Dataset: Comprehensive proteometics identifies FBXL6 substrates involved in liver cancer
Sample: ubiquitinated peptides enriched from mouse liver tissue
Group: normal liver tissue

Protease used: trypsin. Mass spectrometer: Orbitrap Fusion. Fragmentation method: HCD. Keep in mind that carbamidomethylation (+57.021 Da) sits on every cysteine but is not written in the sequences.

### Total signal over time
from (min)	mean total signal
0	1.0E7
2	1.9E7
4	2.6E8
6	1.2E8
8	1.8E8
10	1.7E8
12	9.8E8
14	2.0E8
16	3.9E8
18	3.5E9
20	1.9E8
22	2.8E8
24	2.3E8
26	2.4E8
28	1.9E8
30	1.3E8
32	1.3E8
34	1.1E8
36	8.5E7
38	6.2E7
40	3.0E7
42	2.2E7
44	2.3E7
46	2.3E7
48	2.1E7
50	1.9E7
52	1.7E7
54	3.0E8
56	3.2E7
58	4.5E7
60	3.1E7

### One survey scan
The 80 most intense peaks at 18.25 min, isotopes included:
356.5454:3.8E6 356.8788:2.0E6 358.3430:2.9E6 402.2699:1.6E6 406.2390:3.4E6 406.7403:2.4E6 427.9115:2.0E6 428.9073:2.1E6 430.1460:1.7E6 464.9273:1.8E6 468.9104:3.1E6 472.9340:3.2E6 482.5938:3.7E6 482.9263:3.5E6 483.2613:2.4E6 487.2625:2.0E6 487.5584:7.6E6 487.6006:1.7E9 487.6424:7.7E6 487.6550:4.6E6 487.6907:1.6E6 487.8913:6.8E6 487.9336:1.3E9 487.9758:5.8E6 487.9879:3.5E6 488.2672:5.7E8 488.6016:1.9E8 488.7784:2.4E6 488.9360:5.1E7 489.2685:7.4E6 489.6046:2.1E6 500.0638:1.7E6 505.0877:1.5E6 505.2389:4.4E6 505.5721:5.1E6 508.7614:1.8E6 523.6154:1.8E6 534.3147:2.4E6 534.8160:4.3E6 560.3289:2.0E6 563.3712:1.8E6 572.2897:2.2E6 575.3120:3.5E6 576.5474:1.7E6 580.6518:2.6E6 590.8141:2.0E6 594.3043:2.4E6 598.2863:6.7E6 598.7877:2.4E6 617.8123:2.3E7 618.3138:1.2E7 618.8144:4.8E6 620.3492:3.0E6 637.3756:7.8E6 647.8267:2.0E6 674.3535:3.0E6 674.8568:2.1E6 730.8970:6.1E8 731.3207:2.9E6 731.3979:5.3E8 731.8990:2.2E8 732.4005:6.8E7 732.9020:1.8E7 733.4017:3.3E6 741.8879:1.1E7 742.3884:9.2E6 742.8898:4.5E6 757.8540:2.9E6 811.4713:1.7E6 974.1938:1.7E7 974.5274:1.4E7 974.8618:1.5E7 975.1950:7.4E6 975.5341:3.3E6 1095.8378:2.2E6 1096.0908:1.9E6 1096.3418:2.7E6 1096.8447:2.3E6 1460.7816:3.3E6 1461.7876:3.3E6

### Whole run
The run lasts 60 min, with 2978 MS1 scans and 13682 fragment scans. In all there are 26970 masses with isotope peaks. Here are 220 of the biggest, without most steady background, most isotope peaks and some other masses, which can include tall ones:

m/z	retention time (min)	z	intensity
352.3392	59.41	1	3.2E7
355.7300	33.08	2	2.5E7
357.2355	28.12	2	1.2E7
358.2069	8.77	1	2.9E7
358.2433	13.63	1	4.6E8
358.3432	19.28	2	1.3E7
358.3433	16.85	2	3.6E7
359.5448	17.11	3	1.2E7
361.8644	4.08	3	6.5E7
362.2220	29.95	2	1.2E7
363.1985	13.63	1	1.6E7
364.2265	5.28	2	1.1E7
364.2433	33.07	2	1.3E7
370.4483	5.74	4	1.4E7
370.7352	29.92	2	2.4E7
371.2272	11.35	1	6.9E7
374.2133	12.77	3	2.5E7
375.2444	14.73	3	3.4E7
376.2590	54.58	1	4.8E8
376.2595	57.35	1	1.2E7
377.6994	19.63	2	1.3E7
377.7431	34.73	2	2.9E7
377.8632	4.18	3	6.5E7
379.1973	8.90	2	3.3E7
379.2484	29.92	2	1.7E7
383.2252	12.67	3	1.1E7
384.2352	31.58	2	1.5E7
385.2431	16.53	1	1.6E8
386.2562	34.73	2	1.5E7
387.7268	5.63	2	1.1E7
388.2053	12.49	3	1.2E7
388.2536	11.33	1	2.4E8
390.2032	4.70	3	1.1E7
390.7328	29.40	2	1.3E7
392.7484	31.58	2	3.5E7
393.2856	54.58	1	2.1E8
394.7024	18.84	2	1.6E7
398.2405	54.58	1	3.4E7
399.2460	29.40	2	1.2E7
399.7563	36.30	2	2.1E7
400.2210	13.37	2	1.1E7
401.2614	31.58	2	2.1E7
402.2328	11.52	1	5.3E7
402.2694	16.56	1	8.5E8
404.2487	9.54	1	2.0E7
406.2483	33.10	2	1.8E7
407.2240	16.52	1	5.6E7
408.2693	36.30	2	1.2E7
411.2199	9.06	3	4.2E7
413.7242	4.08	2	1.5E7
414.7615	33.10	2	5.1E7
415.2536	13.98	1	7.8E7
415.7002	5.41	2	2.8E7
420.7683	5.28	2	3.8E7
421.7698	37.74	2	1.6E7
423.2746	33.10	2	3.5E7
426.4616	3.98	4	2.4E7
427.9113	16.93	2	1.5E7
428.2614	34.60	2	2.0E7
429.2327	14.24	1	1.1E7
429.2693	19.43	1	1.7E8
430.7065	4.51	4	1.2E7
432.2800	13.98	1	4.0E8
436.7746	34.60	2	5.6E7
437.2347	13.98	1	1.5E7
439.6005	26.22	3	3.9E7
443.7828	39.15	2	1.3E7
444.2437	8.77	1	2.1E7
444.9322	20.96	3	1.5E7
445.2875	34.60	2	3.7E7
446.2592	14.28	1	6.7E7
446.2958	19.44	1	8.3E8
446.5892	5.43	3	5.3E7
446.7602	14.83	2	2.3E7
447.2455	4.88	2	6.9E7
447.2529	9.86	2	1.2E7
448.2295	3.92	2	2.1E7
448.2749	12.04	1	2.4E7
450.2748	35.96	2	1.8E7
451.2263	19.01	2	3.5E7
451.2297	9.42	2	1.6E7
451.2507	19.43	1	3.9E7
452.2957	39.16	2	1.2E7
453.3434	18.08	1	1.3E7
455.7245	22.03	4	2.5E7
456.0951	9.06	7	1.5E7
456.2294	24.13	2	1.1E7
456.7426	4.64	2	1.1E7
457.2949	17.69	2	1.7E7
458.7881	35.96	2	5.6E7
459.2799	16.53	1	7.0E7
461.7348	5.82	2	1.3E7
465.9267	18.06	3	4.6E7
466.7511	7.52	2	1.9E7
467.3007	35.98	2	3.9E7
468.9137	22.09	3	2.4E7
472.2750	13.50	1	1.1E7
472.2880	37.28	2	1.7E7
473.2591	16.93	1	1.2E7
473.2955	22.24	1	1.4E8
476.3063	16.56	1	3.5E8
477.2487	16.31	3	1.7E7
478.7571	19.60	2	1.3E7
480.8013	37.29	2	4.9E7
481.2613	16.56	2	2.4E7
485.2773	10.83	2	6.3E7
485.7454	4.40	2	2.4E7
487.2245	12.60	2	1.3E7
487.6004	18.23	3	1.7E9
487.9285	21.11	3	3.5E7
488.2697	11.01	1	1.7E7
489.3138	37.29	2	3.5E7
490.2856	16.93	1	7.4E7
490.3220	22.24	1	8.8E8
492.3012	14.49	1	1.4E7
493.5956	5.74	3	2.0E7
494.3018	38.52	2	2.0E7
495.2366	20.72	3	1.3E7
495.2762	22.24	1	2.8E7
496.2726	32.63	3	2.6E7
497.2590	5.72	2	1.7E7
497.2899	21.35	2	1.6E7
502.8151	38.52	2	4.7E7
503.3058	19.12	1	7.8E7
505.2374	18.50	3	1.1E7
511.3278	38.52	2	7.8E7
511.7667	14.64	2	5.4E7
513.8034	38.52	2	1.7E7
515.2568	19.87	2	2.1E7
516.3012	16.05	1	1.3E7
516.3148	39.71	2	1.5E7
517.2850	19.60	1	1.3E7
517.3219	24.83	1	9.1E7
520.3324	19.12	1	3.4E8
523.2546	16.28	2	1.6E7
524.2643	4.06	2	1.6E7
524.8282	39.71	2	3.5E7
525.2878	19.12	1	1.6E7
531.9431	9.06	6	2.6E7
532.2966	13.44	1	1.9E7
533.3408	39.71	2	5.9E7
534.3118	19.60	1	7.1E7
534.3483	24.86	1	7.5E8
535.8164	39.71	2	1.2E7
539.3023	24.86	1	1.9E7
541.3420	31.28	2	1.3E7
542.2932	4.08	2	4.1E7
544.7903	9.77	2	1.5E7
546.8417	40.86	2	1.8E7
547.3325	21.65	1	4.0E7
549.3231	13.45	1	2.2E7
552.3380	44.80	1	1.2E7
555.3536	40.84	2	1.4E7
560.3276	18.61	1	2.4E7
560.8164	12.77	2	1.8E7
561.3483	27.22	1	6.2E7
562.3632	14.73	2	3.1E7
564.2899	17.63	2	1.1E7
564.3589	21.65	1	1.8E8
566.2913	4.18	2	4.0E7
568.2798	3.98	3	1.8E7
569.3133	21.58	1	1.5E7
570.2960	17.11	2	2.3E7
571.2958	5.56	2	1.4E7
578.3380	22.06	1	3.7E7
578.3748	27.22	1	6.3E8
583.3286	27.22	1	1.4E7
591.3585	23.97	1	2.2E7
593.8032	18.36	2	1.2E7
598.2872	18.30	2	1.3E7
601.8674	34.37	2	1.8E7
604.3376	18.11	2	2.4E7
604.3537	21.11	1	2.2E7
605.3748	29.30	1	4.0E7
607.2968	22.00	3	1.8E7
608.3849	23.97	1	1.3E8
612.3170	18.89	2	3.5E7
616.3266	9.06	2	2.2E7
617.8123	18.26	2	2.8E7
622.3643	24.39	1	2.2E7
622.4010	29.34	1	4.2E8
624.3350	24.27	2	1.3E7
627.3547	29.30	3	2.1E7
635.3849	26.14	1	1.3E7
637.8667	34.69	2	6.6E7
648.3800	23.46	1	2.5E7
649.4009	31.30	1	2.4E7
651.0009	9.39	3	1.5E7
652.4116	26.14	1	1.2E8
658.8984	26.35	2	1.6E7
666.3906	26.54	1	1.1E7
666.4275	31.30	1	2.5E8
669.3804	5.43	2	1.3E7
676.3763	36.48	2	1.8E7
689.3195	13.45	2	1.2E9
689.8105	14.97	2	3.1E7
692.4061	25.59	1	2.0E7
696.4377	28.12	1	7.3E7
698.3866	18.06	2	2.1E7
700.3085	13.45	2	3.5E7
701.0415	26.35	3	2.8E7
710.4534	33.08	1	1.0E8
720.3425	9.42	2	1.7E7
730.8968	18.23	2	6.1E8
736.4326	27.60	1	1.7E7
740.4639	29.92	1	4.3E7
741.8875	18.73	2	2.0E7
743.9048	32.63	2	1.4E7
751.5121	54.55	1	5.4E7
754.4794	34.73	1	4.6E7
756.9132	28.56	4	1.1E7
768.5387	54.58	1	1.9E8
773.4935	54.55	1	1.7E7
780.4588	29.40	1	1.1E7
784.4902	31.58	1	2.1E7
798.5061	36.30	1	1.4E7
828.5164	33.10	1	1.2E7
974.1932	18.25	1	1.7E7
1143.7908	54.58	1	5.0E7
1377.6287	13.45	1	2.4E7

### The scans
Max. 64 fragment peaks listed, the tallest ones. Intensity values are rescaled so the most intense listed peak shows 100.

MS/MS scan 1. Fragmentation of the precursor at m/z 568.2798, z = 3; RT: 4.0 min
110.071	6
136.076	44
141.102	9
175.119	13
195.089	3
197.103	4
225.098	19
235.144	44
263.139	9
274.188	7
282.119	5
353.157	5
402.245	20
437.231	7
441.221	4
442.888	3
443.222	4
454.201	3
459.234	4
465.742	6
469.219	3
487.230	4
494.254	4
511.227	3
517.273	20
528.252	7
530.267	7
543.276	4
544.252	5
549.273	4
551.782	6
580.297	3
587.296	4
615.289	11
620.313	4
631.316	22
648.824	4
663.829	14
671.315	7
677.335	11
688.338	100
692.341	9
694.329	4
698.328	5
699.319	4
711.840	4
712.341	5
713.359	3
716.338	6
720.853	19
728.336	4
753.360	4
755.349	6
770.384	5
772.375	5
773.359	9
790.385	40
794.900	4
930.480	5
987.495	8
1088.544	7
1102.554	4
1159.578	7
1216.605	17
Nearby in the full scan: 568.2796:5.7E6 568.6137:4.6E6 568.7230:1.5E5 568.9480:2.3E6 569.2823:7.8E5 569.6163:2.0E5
Call: YVSHGATGK[+114.0429]GNDQVR 99%
From: Argininosuccinate synthase (Ass1, P16460)
Peaks accounted for:
688.338 → y6
235.144 → a2
136.076 → immonium Y
631.316 → y5
517.273 → y4
402.245 → y3
225.098 → int. SH
720.853 → y13^2+
1216.605 → y11
175.119 → y1
615.289 → b6
677.335 → y12^2+
263.139 → b2
773.359 → b8
987.495 → y8
671.315 → y6-NH3
274.188 → y2
1159.578 → y10
1088.544 → y9
528.252 → b10-NH3^2+
716.338 → b7
465.742 → y7^2+
110.071 → immonium H
755.349 → b8-H2O
544.252 → b5
698.328 → b7-H2O
930.480 → y7
353.157 → int. SHGA
282.119 → int. SHG
770.384 → y14^2+
712.341 → y13-NH3^2+
487.230 → b4
459.234 → a4
711.840 → y13-H2O^2+
197.103 → int. SH-CO
587.296 → a6
494.254 → y8^2+
469.219 → b4-H2O
195.089 → int. HG
580.297 → y10^2+

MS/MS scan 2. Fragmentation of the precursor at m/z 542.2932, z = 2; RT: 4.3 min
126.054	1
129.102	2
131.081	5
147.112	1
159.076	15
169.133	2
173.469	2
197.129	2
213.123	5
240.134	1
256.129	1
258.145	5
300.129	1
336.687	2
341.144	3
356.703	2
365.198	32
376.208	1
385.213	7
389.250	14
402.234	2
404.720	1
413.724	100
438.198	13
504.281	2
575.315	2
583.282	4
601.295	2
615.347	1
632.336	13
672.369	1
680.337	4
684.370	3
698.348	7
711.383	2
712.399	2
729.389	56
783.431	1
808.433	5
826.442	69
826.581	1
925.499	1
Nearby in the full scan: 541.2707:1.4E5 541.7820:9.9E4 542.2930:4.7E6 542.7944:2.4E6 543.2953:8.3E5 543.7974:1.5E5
Call: SAVPPGADK[+114.0429]K 99%
From: Small ribosomal subunit protein eS10 (Rps10, P63325)
Peaks accounted for:
413.724 → y7^2+
826.442 → y7
729.389 → y6
365.198 → y6^2+
159.076 → b2
389.250 → y2
438.198 → int. PPGAD
632.336 → y5
258.145 → b3
808.433 → y7-H2O
131.081 → a2
583.282 → int. PGADK[+114.0429]
680.337 → int. PPGADK[+114.0429]
341.144 → int. PGAD
711.383 → y6-H2O
575.315 → y4
504.281 → y3
169.133 → int. VP-CO
129.102 → y1-H2O
197.129 → int. VP
404.720 → y7-H2O^2+
147.112 → y1
240.134 → b3-H2O

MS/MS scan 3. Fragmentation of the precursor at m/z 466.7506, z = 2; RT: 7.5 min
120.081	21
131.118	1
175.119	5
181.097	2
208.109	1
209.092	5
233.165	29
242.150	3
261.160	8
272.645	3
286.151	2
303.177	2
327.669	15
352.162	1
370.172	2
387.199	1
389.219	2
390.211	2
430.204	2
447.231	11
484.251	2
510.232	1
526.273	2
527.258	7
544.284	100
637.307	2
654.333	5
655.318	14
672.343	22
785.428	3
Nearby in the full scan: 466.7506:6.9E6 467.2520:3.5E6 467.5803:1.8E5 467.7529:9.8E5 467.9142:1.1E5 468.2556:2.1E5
Call: FLQPGSQR 99%
From: Glutathione S-transferase A3 (Gsta3, P30115) (or a close relative)
Peaks accounted for:
544.284 → y5
233.165 → a2
672.343 → y6
120.081 → immonium F
327.669 → y6-H2O^2+
655.318 → y6-NH3
447.231 → y4
261.160 → b2
527.258 → y5-NH3
654.333 → y6-H2O
175.119 → y1
272.645 → y5^2+
785.428 → y7
242.150 → int. LQ
389.219 → b3
303.177 → y2
430.204 → y4-NH3
390.211 → y3
286.151 → y2-NH3
370.172 → int. QPGS

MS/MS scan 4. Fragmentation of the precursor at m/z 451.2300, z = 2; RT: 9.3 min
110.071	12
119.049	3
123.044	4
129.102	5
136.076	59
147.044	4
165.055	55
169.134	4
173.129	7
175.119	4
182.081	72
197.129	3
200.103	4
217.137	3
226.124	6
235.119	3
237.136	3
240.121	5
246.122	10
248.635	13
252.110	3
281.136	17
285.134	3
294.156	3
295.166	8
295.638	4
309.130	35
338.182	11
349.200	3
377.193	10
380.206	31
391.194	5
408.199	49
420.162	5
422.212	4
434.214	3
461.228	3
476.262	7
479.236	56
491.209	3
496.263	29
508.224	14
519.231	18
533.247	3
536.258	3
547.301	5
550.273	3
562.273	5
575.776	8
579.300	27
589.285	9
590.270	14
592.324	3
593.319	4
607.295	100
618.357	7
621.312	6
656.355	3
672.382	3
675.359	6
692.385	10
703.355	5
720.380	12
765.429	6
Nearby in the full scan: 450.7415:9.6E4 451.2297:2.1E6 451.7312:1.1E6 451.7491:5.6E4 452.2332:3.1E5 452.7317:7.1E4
Call: GGGHVAQIY 99%
From: Small ribosomal subunit protein uS9 (Rps16, P14131)
Peaks accounted for:
607.295 → b7
182.081 → y1
136.076 → immonium Y
479.236 → b6
408.199 → b5
309.130 → b4
380.206 → a5
579.300 → a7
281.136 → a4
590.270 → b7-NH3
110.071 → immonium H
720.380 → b8
692.385 → a8
589.285 → b7-H2O
295.166 → y2
703.355 → b8-NH3
240.121 → b6^2+
295.638 → b7-NH3^2+
200.103 → int. AQ
294.156 → int. GHV
461.228 → b6-H2O
237.136 → int. HV
252.110 → int. GGH

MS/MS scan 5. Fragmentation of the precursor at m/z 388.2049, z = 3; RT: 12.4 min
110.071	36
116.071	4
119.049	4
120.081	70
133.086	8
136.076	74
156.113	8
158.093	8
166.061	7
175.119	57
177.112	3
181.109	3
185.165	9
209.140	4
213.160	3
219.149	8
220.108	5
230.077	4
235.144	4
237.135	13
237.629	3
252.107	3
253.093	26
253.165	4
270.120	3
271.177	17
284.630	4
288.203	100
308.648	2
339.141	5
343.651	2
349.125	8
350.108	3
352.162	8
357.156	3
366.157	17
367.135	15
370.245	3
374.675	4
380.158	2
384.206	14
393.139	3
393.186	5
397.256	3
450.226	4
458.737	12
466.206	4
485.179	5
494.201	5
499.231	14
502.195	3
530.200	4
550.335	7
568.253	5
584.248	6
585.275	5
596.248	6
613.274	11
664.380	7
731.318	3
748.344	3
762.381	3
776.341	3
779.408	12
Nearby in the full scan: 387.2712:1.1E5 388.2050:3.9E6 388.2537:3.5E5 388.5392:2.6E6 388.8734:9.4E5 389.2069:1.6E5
Call: FVHDNYVIR 99%
From: Carbamoyl-phosphate synthase [ammonia], mitochondrial (Cps1, Q8C196)
Peaks accounted for:
288.203 → y2
136.076 → immonium Y
120.081 → immonium F
175.119 → y1
110.071 → immonium H
253.093 → int. HD
271.177 → y2-NH3
367.135 → int. HDN
499.231 → b4
384.206 → b3
237.135 → int. VH
779.408 → y6
458.737 → y7^2+
613.274 → b5
185.165 → int. VI-CO
352.162 → int. VHD
158.093 → y1-NH3
219.149 → a2
550.335 → y4
664.380 → y5
596.248 → b5-NH3
585.275 → a5
530.200 → int. HDNY
230.077 → int. DN
209.140 → int. VH-CO
450.226 → y7-NH3^2+
466.206 → int. VHDN
213.160 → int. VI
762.381 → y6-NH3
370.245 → y3-NH3
748.344 → a6
776.341 → b6
393.139 → int. DNY
380.158 → b6-NH3^2+

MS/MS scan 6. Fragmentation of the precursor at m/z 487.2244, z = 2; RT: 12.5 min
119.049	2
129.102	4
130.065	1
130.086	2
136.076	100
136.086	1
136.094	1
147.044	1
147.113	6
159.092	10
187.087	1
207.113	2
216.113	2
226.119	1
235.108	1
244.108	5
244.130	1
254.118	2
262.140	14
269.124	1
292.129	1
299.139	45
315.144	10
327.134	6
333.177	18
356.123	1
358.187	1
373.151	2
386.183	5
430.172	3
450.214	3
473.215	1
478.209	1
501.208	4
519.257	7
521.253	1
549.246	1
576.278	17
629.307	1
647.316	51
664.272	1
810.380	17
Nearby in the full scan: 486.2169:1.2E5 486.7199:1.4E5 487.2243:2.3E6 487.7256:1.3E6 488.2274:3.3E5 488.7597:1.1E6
Call: YYAGWADK 99%
From: Aldehyde dehydrogenase, mitochondrial (Aldh2, P47738) (or a close relative)
Peaks accounted for:
136.076 → immonium Y
647.316 → y6
299.139 → a2
333.177 → y3
576.278 → y5
810.380 → y7
262.140 → y2
315.144 → int. AGW
159.092 → immonium W
519.257 → y4
327.134 → b2
147.113 → y1
386.183 → int. AGWA
244.108 → int. GW
129.102 → y1-H2O
430.172 → int. GWAD
373.151 → int. WAD
130.086 → y1-NH3
207.113 → int. YA-CO
216.113 → int. GW-CO
629.307 → y6-H2O
292.129 → int. YAG
235.108 → int. YA
478.209 → int. YAGW
244.130 → y2-H2O

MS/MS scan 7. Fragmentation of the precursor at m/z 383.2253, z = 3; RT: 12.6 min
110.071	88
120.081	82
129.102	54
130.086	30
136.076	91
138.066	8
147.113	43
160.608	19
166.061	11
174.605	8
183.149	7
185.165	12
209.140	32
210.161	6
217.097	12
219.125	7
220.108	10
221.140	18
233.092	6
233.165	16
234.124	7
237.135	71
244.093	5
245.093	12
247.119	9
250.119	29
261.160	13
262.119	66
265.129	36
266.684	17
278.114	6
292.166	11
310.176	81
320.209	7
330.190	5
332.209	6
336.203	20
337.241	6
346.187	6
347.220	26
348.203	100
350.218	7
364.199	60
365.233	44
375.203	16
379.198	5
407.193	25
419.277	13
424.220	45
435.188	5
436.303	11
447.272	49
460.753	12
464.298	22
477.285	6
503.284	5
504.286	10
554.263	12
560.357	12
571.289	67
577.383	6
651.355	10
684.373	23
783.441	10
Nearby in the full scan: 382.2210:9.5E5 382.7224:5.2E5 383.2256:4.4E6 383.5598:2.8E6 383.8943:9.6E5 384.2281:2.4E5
Call: KVHVIFNYK 99%
From: Calreticulin (Calr, P14211)
Peaks accounted for:
348.203 → b3-NH3
136.076 → immonium Y
110.071 → immonium H
120.081 → immonium F
310.176 → y2
237.135 → int. VH
571.289 → y4
262.119 → int. FN
129.102 → y1-H2O
447.272 → b4-NH3
424.220 → y3
365.233 → b3
147.113 → y1
209.140 → int. VH-CO
130.086 → y1-NH3
250.119 → int. NY-CO
347.220 → b3-H2O
407.193 → y3-NH3
684.373 → y5
464.298 → b4
336.203 → int. VHV
375.203 → int. IFN
233.165 → int. IF-CO
261.160 → int. IF
560.357 → b5-NH3
460.753 → y7^2+
554.263 → y4-NH3
436.303 → a4
292.166 → y2-H2O
783.441 → y6
174.605 → b3-NH3^2+
350.218 → int. HVI
234.124 → int. FN-CO
210.161 → b2-H2O
278.114 → int. NY
577.383 → b5

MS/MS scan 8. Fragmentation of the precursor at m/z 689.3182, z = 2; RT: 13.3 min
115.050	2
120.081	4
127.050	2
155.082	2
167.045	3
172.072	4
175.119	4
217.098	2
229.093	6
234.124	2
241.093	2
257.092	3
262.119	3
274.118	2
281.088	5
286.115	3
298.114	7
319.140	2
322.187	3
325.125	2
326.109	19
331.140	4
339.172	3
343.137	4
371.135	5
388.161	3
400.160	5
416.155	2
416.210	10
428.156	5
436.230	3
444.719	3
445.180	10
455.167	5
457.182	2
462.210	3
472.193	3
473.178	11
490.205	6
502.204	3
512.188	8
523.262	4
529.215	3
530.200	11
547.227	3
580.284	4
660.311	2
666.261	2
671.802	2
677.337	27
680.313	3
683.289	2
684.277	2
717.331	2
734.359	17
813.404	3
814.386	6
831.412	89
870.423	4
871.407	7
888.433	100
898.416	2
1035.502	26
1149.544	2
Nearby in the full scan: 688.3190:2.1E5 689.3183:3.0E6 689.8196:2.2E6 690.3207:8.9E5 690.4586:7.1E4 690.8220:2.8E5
Call: GGGGNFGPGPGSNFR 99%
From: Heterogeneous nuclear ribonucleoproteins A2/B1 (Hnrnpa2b1, O88569)
Peaks accounted for:
888.433 → y9
831.412 → y8
677.337 → y6
1035.502 → y10
326.109 → b5-NH3
734.359 → y7
530.200 → b7-NH3
473.178 → b6-NH3
416.210 → y8^2+
871.407 → y9-NH3
229.093 → b4
814.386 → y8-NH3
490.205 → b6
343.137 → b5
870.423 → y9-H2O
523.262 → y4
580.284 → y5
172.072 → b3
175.119 → y1
120.081 → immonium F
322.187 → y2
547.227 → b7
444.719 → y9^2+
436.230 → y3
286.115 → int. GGGN
462.210 → a6
680.313 → prec-H2O^2+
529.215 → b7-H2O
262.119 → int. NF
472.193 → b6-H2O
813.404 → y8-H2O
1149.544 → y11
319.140 → int. GNF
234.124 → int. NF-CO
660.311 → y6-NH3
684.277 → b9-NH3
325.125 → b5-H2O
717.331 → y7-NH3
683.289 → b9-H2O
115.050 → b2
155.082 → int. GP

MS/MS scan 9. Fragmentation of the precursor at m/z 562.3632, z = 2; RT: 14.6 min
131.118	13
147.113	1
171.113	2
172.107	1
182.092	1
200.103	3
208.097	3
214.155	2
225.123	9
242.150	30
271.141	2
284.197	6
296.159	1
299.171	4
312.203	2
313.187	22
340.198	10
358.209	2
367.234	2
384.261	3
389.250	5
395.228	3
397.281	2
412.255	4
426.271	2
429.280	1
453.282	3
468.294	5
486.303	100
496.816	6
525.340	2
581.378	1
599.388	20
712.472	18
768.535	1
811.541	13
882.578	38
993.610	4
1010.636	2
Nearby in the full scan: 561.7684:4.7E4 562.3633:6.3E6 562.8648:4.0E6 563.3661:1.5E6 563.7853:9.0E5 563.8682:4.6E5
Call: IQAVLLPK[+114.0429]K 99%
From: Histone H2A type 1-F (Hist1h2af, Q8CGP5) (or a close relative)
Peaks accounted for:
486.303 → y3
882.578 → y7
242.150 → b2
313.187 → b3
599.388 → y4
712.472 → y5
811.541 → y6
340.198 → int. PK[+114.0429]
225.123 → b2-NH3
284.197 → int. AVL
389.250 → y2
468.294 → y3-H2O
412.255 → b4
993.610 → y8-NH3
299.171 → int. QAV
395.228 → b4-NH3
453.282 → int. LPK[+114.0429]
200.103 → int. QA
384.261 → a4
312.203 → int. PK[+114.0429]-CO
214.155 → a2
171.113 → int. AV
1010.636 → y8
525.340 → b5
397.281 → int. AVLL
581.378 → y4-H2O
172.107 → int. QA-CO
296.159 → b3-NH3
147.113 → y1

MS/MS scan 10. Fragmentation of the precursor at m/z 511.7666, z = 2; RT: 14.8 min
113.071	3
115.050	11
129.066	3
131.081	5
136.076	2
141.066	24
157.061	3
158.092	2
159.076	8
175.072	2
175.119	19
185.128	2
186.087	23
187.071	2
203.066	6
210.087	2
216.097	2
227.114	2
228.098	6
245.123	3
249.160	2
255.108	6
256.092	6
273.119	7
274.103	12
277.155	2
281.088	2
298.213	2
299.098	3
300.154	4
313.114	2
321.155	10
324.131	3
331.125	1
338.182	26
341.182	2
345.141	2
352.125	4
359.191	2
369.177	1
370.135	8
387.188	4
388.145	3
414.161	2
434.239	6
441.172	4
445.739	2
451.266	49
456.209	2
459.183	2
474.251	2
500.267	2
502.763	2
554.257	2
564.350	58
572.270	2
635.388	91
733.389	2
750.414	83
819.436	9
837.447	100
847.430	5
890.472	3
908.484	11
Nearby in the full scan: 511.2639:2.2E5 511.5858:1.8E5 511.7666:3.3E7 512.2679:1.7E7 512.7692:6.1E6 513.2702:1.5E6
Call: GGASDALLYR 99%
From: Cytochrome c oxidase subunit 7A2, mitochondrial (Cox7a2, P48771)
Peaks accounted for:
837.447 → y7
635.388 → y5
750.414 → y6
564.350 → y4
451.266 → y3
338.182 → y2
141.066 → int. AS-H2O
186.087 → b3
175.119 → y1
274.103 → int. ASD
908.484 → y8
115.050 → b2
321.155 → y2-NH3
819.436 → y7-H2O
370.135 → b5-H2O
159.076 → int. AS
273.119 → b4
256.092 → int. ASD-H2O
434.239 → y3-NH3
203.066 → int. SD
255.108 → b4-H2O
131.081 → int. AS-CO
300.154 → int. DAL
387.188 → int. SDAL
441.172 → b6-H2O
388.145 → b5
129.066 → int. GA
890.472 → y8-H2O
245.123 → a4
175.072 → int. SD-CO
459.183 → b6
216.097 → int. GAS
158.092 → a3
445.739 → y8-H2O^2+
249.160 → int. LY-CO
185.128 → int. AL
136.076 → immonium Y
733.389 → y6-NH3
345.141 → int. ASDA
502.763 → prec-H2O^2+
554.257 → b7-H2O
277.155 → int. LY
187.071 → int. DA
572.270 → b7
474.251 → y9-H2O^2+
298.213 → int. ALL
331.125 → int. GASD

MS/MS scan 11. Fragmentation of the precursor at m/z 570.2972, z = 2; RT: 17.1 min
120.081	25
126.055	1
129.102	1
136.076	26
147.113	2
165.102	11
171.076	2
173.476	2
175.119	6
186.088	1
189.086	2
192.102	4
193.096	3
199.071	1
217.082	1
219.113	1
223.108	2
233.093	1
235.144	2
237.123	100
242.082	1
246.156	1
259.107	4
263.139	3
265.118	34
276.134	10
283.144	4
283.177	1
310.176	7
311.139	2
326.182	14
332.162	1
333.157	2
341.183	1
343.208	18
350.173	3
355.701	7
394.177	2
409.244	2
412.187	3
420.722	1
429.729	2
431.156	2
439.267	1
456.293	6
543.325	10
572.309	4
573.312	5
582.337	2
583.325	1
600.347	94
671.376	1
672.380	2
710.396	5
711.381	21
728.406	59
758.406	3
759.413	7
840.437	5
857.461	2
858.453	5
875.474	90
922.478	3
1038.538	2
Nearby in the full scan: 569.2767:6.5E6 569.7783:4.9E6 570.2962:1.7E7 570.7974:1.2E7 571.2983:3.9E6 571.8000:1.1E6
Call: TYFQGSLPAR 99%
From: 2-iminobutanoate/2-iminopropanoate deaminase (Rida, P52760)
Peaks accounted for:
237.123 → a2
600.347 → y6
875.474 → y8
728.406 → y7
265.118 → b2
136.076 → immonium Y
120.081 → immonium F
711.381 → y7-NH3
343.208 → y3
326.182 → y3-NH3
276.134 → int. FQ
543.325 → y5
355.701 → y7-H2O^2+
175.119 → y1
456.293 → y4
710.396 → y7-H2O
858.453 → y8-NH3
283.144 → int. YF-CO
412.187 → b3
333.157 → int. FQG
1038.538 → y9
394.177 → b3-H2O
857.461 → y8-H2O
429.729 → y8-NH3^2+
582.337 → y6-H2O
311.139 → int. YF
583.325 → y6-NH3
186.088 → int. QG
439.267 → y4-NH3
246.156 → y2

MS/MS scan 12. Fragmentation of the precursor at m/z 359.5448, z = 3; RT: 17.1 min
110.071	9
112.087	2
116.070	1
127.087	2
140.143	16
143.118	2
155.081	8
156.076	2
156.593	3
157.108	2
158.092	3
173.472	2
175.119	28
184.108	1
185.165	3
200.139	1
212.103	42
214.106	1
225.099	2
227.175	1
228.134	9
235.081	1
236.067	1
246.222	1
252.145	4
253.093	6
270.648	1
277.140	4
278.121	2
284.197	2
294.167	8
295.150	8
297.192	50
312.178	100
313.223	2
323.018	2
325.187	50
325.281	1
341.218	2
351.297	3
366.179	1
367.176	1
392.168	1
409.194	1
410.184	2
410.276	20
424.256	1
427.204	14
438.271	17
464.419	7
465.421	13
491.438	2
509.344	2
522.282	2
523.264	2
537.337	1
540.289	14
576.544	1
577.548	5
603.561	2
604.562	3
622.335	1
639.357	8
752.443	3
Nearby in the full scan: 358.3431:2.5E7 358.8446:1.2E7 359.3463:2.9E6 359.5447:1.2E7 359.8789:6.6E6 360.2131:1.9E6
Call: PGGLLVIDHR 99%
From: Glycine N-methyltransferase (Gnmt, Q9QXF8)
Peaks accounted for:
312.178 → y2
325.187 → b4
297.192 → a4
212.103 → b3
175.119 → y1
410.276 → a5
438.271 → b5
540.289 → y4
427.204 → y3
110.071 → immonium H
228.134 → int. GGL
294.167 → y2-H2O
639.357 → y5
295.150 → y2-NH3
155.081 → b2
253.093 → int. DH
158.092 → y1-NH3
156.593 → y2^2+
752.443 → y6
157.108 → y1-H2O
509.344 → a6
341.218 → int. GGLL
225.099 → int. DH-CO
523.264 → y4-NH3
522.282 → y4-H2O
127.087 → a2
112.087 → immonium R-NH3
284.197 → int. GLL
537.337 → b6
366.179 → int. IDH
227.175 → int. LL
622.335 → y5-NH3
409.194 → y3-H2O
270.648 → y4^2+
184.108 → a3
214.106 → y3^2+

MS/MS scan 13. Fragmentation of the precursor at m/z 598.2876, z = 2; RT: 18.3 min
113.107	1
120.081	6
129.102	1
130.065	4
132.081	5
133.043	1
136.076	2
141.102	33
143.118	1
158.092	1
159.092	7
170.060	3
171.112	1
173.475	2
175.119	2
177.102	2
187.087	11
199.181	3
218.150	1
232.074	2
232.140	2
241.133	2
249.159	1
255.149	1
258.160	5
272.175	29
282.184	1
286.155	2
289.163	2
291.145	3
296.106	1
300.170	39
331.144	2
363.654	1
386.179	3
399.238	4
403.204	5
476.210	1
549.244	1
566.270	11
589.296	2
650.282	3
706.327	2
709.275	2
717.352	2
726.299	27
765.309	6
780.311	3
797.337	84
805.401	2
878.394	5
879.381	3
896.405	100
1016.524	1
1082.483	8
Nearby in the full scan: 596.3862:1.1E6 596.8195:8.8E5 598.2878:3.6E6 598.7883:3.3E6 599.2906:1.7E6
Call: LWVACYNGGR 99%
From: Regucalcin (Rgn, Q64374)
Peaks accounted for:
896.405 → y8
797.337 → y7
300.170 → b2
272.175 → a2
726.299 → y6
566.270 → y5
1082.483 → y9
159.092 → immonium W
258.160 → int. WV-CO
403.204 → y4
399.238 → b3
879.381 → y8-NH3
386.179 → y4-NH3
780.311 → y7-NH3
175.119 → y1
136.076 → immonium Y
709.275 → y6-NH3
289.163 → y3
331.144 → int. VAC
232.140 → y2
286.155 → int. WV
232.074 → int. AC
133.043 → immonium C(cam)
549.244 → y5-NH3
143.118 → int. VA-CO
171.112 → int. VA
158.092 → y1-NH3
363.654 → y6^2+

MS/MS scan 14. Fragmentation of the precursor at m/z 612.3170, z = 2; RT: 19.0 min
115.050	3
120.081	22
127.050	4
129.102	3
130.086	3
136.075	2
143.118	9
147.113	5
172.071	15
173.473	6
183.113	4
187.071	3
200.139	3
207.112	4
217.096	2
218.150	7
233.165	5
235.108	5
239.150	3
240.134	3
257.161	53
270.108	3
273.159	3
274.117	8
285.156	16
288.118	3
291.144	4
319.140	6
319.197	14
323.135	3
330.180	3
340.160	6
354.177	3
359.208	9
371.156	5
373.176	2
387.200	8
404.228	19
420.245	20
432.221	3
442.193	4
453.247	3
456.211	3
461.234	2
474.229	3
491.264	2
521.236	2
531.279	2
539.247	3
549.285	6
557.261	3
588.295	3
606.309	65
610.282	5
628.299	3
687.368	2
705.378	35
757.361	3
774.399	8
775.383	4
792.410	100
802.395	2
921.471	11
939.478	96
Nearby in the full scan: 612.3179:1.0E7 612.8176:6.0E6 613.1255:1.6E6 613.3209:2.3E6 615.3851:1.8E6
Call: GGGLFSVGETTAK 99%
From: Mitochondrial inner membrane m-AAA protease component AFG3L1 (Afg3l1, Q920A7)
Peaks accounted for:
792.410 → y8
939.478 → y9
606.309 → y6
257.161 → a4
705.378 → y7
120.081 → immonium F
420.245 → y4
404.228 → a5
285.156 → b4
172.071 → b3
319.197 → y3
921.471 → y9-H2O
774.399 → y8-H2O
218.150 → y2
549.285 → y5
147.113 → y1
235.108 → int. FS
207.112 → int. FS-CO
775.383 → y8-NH3
288.118 → int. GET
200.139 → y2-H2O
270.108 → int. GET-H2O
129.102 → y1-H2O
588.295 → y6-H2O
130.086 → y1-NH3
432.221 → b5
187.071 → int. GE
115.050 → b2
687.368 → y7-H2O
217.096 → int. FS-H2O
461.234 → y9-H2O^2+
531.279 → y5-H2O

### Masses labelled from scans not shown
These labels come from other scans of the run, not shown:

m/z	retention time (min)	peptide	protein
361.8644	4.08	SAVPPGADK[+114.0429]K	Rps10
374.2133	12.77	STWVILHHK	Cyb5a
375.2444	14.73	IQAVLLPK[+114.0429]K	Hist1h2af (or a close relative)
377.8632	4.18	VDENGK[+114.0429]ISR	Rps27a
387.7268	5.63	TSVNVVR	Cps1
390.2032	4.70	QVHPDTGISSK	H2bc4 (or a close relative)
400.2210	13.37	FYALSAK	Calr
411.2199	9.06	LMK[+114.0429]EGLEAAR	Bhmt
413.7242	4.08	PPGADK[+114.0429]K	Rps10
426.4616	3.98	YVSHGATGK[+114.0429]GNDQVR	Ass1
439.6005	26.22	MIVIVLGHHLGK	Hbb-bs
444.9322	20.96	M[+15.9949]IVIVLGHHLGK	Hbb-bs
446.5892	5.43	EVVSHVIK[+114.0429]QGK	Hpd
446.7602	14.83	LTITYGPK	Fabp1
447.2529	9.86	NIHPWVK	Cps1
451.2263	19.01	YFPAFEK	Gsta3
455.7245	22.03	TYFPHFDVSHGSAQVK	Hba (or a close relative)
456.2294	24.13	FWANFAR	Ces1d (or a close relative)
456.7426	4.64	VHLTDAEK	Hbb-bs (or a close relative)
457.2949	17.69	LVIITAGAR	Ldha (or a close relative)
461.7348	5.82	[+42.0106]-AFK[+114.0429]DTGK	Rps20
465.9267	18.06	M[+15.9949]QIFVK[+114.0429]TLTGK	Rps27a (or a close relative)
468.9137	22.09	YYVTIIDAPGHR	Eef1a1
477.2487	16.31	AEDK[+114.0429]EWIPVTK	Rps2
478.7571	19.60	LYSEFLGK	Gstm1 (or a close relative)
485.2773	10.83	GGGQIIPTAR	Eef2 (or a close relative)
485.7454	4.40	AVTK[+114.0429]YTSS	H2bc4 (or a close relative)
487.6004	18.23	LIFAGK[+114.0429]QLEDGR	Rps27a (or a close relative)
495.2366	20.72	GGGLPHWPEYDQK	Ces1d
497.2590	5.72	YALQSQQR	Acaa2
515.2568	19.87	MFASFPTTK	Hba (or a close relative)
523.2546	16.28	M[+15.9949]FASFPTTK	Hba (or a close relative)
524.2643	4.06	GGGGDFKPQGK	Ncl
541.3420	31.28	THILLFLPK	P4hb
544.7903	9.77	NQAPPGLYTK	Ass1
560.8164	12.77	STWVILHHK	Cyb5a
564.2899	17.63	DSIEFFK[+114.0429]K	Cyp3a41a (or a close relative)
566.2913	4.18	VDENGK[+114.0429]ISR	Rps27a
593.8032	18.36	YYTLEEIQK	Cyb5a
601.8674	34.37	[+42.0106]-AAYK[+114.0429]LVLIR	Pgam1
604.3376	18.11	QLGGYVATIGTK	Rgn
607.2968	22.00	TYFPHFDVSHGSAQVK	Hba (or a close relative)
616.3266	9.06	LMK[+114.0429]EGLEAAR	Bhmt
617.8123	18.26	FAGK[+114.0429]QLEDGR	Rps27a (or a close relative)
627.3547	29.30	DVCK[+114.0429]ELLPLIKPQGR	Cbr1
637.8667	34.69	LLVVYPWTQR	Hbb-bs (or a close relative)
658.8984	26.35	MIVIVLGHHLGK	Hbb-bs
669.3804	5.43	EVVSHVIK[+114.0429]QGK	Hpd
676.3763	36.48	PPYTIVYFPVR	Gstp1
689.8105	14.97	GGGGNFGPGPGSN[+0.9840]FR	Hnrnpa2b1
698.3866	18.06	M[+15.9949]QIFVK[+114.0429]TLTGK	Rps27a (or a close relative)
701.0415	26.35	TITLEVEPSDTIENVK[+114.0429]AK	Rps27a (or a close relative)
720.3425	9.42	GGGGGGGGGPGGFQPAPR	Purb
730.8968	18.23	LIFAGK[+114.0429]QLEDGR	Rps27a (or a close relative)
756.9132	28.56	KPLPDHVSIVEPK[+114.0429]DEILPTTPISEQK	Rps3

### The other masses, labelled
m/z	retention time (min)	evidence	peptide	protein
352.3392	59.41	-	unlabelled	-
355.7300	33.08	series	probably an ethoxylated polymer, one of a series with steps of C2H4O	-
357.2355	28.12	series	probably an ethoxylated polymer, one of a series with steps of C2H4O	-
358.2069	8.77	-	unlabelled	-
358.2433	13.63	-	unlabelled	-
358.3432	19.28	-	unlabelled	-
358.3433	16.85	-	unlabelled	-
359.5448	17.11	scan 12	PGGLLVIDHR	Gnmt
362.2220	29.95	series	probably an ethoxylated polymer, one of a series with steps of C2H4O	-
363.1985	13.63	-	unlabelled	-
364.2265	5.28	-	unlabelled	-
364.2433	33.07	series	probably an ethoxylated polymer, one of a series with steps of C2H4O	-
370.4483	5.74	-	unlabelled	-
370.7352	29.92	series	probably an ethoxylated polymer, one of a series with steps of C2H4O	-
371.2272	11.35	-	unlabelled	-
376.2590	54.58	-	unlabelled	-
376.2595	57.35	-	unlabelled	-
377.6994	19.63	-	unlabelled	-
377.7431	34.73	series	probably an ethoxylated polymer, one of a series with steps of C2H4O	-
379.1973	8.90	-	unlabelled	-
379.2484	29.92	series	probably an ethoxylated polymer, one of a series with steps of C2H4O	-
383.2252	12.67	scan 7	KVHVIFNYK	Calr
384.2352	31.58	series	probably an ethoxylated polymer, one of a series with steps of C2H4O	-
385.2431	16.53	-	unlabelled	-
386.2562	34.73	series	probably an ethoxylated polymer, one of a series with steps of C2H4O	-
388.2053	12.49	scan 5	FVHDNYVIR	Cps1
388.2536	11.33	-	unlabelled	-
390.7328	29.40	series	probably an ethoxylated polymer, one of a series with steps of C2H4O	-
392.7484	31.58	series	probably an ethoxylated polymer, one of a series with steps of C2H4O	-
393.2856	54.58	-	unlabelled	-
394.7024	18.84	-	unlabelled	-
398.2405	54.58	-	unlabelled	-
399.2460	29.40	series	probably an ethoxylated polymer, one of a series with steps of C2H4O	-
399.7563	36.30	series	probably an ethoxylated polymer, one of a series with steps of C2H4O	-
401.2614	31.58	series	probably an ethoxylated polymer, one of a series with steps of C2H4O	-
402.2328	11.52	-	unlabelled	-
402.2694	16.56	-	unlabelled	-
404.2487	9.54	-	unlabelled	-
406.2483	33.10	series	probably an ethoxylated polymer, one of a series with steps of C2H4O	-
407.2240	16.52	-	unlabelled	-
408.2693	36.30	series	probably an ethoxylated polymer, one of a series with steps of C2H4O	-
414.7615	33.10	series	probably an ethoxylated polymer, one of a series with steps of C2H4O	-
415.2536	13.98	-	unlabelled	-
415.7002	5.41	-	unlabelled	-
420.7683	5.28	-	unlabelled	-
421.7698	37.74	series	probably an ethoxylated polymer, one of a series with steps of C2H4O	-
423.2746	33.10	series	probably an ethoxylated polymer, one of a series with steps of C2H4O	-
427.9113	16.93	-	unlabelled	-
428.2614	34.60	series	probably an ethoxylated polymer, one of a series with steps of C2H4O	-
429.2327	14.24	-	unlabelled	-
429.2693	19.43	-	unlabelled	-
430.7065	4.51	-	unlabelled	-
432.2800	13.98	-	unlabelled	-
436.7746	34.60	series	probably an ethoxylated polymer, one of a series with steps of C2H4O	-
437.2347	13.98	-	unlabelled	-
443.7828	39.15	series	probably an ethoxylated polymer, one of a series with steps of C2H4O	-
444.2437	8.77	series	probably an ethoxylated polymer, one of a series with steps of C2H4O	-
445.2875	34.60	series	probably an ethoxylated polymer, one of a series with steps of C2H4O	-
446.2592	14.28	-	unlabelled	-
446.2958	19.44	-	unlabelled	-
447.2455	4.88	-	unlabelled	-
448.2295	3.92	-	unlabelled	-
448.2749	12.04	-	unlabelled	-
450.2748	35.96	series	probably an ethoxylated polymer, one of a series with steps of C2H4O	-
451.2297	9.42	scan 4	GGGHVAQIY	Rps16
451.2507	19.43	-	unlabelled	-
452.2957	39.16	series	probably an ethoxylated polymer, one of a series with steps of C2H4O	-
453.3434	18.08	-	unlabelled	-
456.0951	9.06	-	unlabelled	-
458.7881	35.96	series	probably an ethoxylated polymer, one of a series with steps of C2H4O	-
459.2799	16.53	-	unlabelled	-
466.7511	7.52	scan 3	FLQPGSQR	Gsta3 (or a close relative)
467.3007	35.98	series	probably an ethoxylated polymer, one of a series with steps of C2H4O	-
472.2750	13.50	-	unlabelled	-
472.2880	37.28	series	probably an ethoxylated polymer, one of a series with steps of C2H4O	-
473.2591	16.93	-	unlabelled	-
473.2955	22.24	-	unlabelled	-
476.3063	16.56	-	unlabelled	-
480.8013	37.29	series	probably an ethoxylated polymer, one of a series with steps of C2H4O	-
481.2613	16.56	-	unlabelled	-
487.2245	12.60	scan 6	YYAGWADK	Aldh2 (or a close relative)
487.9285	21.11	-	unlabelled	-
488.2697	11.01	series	probably an ethoxylated polymer, one of a series with steps of C2H4O	-
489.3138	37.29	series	probably an ethoxylated polymer, one of a series with steps of C2H4O	-
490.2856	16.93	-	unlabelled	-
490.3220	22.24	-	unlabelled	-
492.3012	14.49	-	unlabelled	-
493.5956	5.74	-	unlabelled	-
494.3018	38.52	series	probably an ethoxylated polymer, one of a series with steps of C2H4O	-
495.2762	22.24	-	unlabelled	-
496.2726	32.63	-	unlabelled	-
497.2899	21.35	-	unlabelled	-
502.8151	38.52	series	probably an ethoxylated polymer, one of a series with steps of C2H4O	-
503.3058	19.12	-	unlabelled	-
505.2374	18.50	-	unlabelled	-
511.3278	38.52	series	probably an ethoxylated polymer, one of a series with steps of C2H4O	-
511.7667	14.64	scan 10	GGASDALLYR	Cox7a2
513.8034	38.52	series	probably an ethoxylated polymer, one of a series with steps of C2H4O	-
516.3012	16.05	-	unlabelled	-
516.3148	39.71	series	probably an ethoxylated polymer, one of a series with steps of C2H4O	-
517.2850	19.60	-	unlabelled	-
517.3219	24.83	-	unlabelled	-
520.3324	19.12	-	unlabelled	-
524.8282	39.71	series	probably an ethoxylated polymer, one of a series with steps of C2H4O	-
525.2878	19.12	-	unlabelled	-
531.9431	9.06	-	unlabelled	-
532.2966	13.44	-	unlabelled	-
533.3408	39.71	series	probably an ethoxylated polymer, one of a series with steps of C2H4O	-
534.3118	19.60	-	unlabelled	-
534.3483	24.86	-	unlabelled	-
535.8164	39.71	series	probably an ethoxylated polymer, one of a series with steps of C2H4O	-
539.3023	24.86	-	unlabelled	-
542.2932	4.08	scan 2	SAVPPGADK[+114.0429]K	Rps10
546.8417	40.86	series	probably an ethoxylated polymer, one of a series with steps of C2H4O	-
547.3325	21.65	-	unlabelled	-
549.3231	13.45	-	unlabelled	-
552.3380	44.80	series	probably an ethoxylated polymer, one of a series with steps of C2H4O	-
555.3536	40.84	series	probably an ethoxylated polymer, one of a series with steps of C2H4O	-
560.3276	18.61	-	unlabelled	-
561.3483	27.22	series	probably an ethoxylated polymer, one of a series with steps of C2H4O	-
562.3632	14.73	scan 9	IQAVLLPK[+114.0429]K	Hist1h2af (or a close relative)
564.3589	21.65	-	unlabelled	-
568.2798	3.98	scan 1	YVSHGATGK[+114.0429]GNDQVR	Ass1
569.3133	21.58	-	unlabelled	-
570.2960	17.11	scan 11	TYFQGSLPAR	Rida
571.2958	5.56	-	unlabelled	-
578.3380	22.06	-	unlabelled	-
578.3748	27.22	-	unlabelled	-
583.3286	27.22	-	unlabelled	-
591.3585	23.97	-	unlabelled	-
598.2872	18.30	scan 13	LWVACYNGGR	Rgn
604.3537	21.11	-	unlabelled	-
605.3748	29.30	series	probably an ethoxylated polymer, one of a series with steps of C2H4O	-
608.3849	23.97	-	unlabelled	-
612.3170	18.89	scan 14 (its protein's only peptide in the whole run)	GGGLFSVGETTAK	Afg3l1 (rests on one peptide)
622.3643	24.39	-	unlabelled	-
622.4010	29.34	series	probably an ethoxylated polymer, one of a series with steps of C2H4O	-
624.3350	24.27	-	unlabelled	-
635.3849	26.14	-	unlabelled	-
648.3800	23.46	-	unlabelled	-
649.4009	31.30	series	probably an ethoxylated polymer, one of a series with steps of C2H4O	-
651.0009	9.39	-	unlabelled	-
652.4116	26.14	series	probably an ethoxylated polymer, one of a series with steps of C2H4O	-
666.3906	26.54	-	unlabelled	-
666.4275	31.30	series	probably an ethoxylated polymer, one of a series with steps of C2H4O	-
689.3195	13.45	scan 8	GGGGNFGPGPGSNFR	Hnrnpa2b1
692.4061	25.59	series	probably an ethoxylated polymer, one of a series with steps of C2H4O	-
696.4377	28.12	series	probably an ethoxylated polymer, one of a series with steps of C2H4O	-
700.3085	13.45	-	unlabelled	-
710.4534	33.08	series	probably an ethoxylated polymer, one of a series with steps of C2H4O	-
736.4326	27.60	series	probably an ethoxylated polymer, one of a series with steps of C2H4O	-
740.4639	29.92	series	probably an ethoxylated polymer, one of a series with steps of C2H4O	-
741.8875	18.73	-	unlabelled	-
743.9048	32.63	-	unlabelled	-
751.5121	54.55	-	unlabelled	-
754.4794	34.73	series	probably an ethoxylated polymer, one of a series with steps of C2H4O	-
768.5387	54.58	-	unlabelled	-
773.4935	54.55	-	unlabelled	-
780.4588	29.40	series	probably an ethoxylated polymer, one of a series with steps of C2H4O	-
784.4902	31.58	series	probably an ethoxylated polymer, one of a series with steps of C2H4O	-
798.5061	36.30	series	probably an ethoxylated polymer, one of a series with steps of C2H4O	-
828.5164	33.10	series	probably an ethoxylated polymer, one of a series with steps of C2H4O	-
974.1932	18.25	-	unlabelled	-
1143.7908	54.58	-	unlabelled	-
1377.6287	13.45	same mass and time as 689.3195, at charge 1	GGGGNFGPGPGSNFR	Hnrnpa2b1

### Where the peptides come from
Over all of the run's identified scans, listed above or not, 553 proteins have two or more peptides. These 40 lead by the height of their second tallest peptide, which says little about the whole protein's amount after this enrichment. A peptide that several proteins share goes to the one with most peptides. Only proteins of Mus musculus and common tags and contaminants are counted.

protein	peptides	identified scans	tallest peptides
Ubiquitin-ribosomal protein eS31 fusion protein (Rps27a, P62983)	23	341	1.7E9 6.5E7 4.6E7
Beta-globin (Hbb-bs, A8DUK4)	16	57	6.6E7 3.9E7 1.1E7
Histone H2B type 1-C/E/G (H2bc4, Q6ZWY9) (or a close relative)	12	26	2.6E7 2.4E7 1.1E7
Hemoglobin subunit alpha (Hba, P01942)	8	25	2.5E7 2.1E7 5.3E6
Glutathione S-transferase A3 (Gsta3, P30115)	15	26	3.5E7 1.9E7 5.2E6
Histone H2A type 1-F (Hist1h2af, Q8CGP5) (or a close relative)	8	13	3.4E7 1.9E7 1.0E7
Argininosuccinate synthase (Ass1, P16460)	27	52	2.4E7 1.5E7 9.1E6
Small ribosomal subunit protein eS10 (Rps10, P63325)	5	13	6.5E7 1.5E7 5.3E6
Glutathione S-transferase Mu 1 (Gstm1, P10649)	21	47	1.6E7 1.3E7 8.3E6
Regucalcin (Rgn, Q64374)	12	23	2.4E7 1.3E7 2.5E6
Carbamoyl-phosphate synthase [ammonia], mitochondrial (Cps1, Q8C196)	63	110	4.3E7 1.2E7 1.2E7
Cytochrome b5 (Cyb5a, P56395)	7	14	2.5E7 1.2E7 2.2E6
Carboxylesterase 1D (Ces1d, Q8VCT4)	12	23	1.3E7 1.1E7 2.6E6
Calreticulin (Calr, P14211)	11	16	1.1E7 1.1E7 3.5E6
Betaine--homocysteine S-methyltransferase 1 (Bhmt, O35490)	20	35	4.2E7 1.0E7 7.1E6
3-ketoacyl-CoA thiolase, mitochondrial (Acaa2, Q8BWT1)	14	18	1.7E7 9.3E6 6.4E6
Cytochrome P450 3A41 (Cyp3a41a, Q9JMA7)	25	49	1.1E7 8.7E6 3.0E6
Fructose-bisphosphate aldolase B (Aldob, Q91Y97)	19	27	9.2E6 8.1E6 6.0E6
Small ribosomal subunit protein uS10 (Rps20, P60867)	5	10	1.3E7 8.1E6 6.1E5
4-hydroxyphenylpyruvate dioxygenase (Hpd, P49429)	18	28	5.3E7 7.4E6 5.5E6
Small ribosomal subunit protein uS9 (Rps16, P14131)	3	4	1.6E7 7.2E6 2.3E5
Cytochrome P450 2A4 (Cyp2a4, P15392)	18	35	7.3E6 7.0E6 3.1E6
Aldehyde dehydrogenase, mitochondrial (Aldh2, P47738)	12	16	1.3E7 7.0E6 3.0E6
Heat shock cognate 71 kDa protein (Hspa8, P63017)	31	48	1.1E7 6.9E6 4.2E6
Elongation factor 1-alpha 1 (Eef1a1, P10126)	15	24	2.4E7 6.9E6 6.9E6
Alcohol dehydrogenase 1 (Adh1, P00329)	25	39	8.4E6 6.8E6 5.8E6
Actin, cytoplasmic 2 (Actg1, P63260) (or a close relative)	15	29	1.3E7 6.8E6 5.9E6
Albumin (Alb, P07724)	22	29	9.7E6 6.2E6 5.5E6
Peroxiredoxin-1 (Prdx1, P35700)	15	29	9.4E6 6.0E6 4.6E6
Glutamate dehydrogenase 1, mitochondrial (Glud1, P26443)	19	27	6.5E6 4.9E6 4.6E6
L-lactate dehydrogenase A chain (Ldha, P06151)	10	24	1.7E7 4.9E6 2.9E6
2-iminobutanoate/2-iminopropanoate deaminase (Rida, P52760)	7	7	2.3E7 4.7E6 2.6E6
Cytosolic 10-formyltetrahydrofolate dehydrogenase (Aldh1l1, Q8R0Y6)	33	41	8.6E6 4.6E6 3.0E6
Carbonic anhydrase 3 (Ca3, P16015)	7	13	7.7E6 4.6E6 2.2E6
Microsomal glutathione S-transferase 1 (Mgst1, Q91VS7)	7	13	6.6E6 4.6E6 3.5E6
Arginase-1 (Arg1, Q61176)	14	20	7.0E6 4.4E6 1.4E6
14-3-3 protein beta/alpha (Ywhab, Q9CQV8)	7	9	5.7E6 4.4E6 7.5E5
10 kDa heat shock protein, mitochondrial (Hspe1, Q64433)	6	10	7.1E6 4.3E6 3.5E6
Hydroxymethylglutaryl-CoA synthase, mitochondrial (Hmgcs2, P54869)	12	21	8.5E6 4.0E6 3.7E6
Glycogen phosphorylase, liver form (Pygl, Q9ET01)	27	46	8.5E6 3.9E6 3.9E6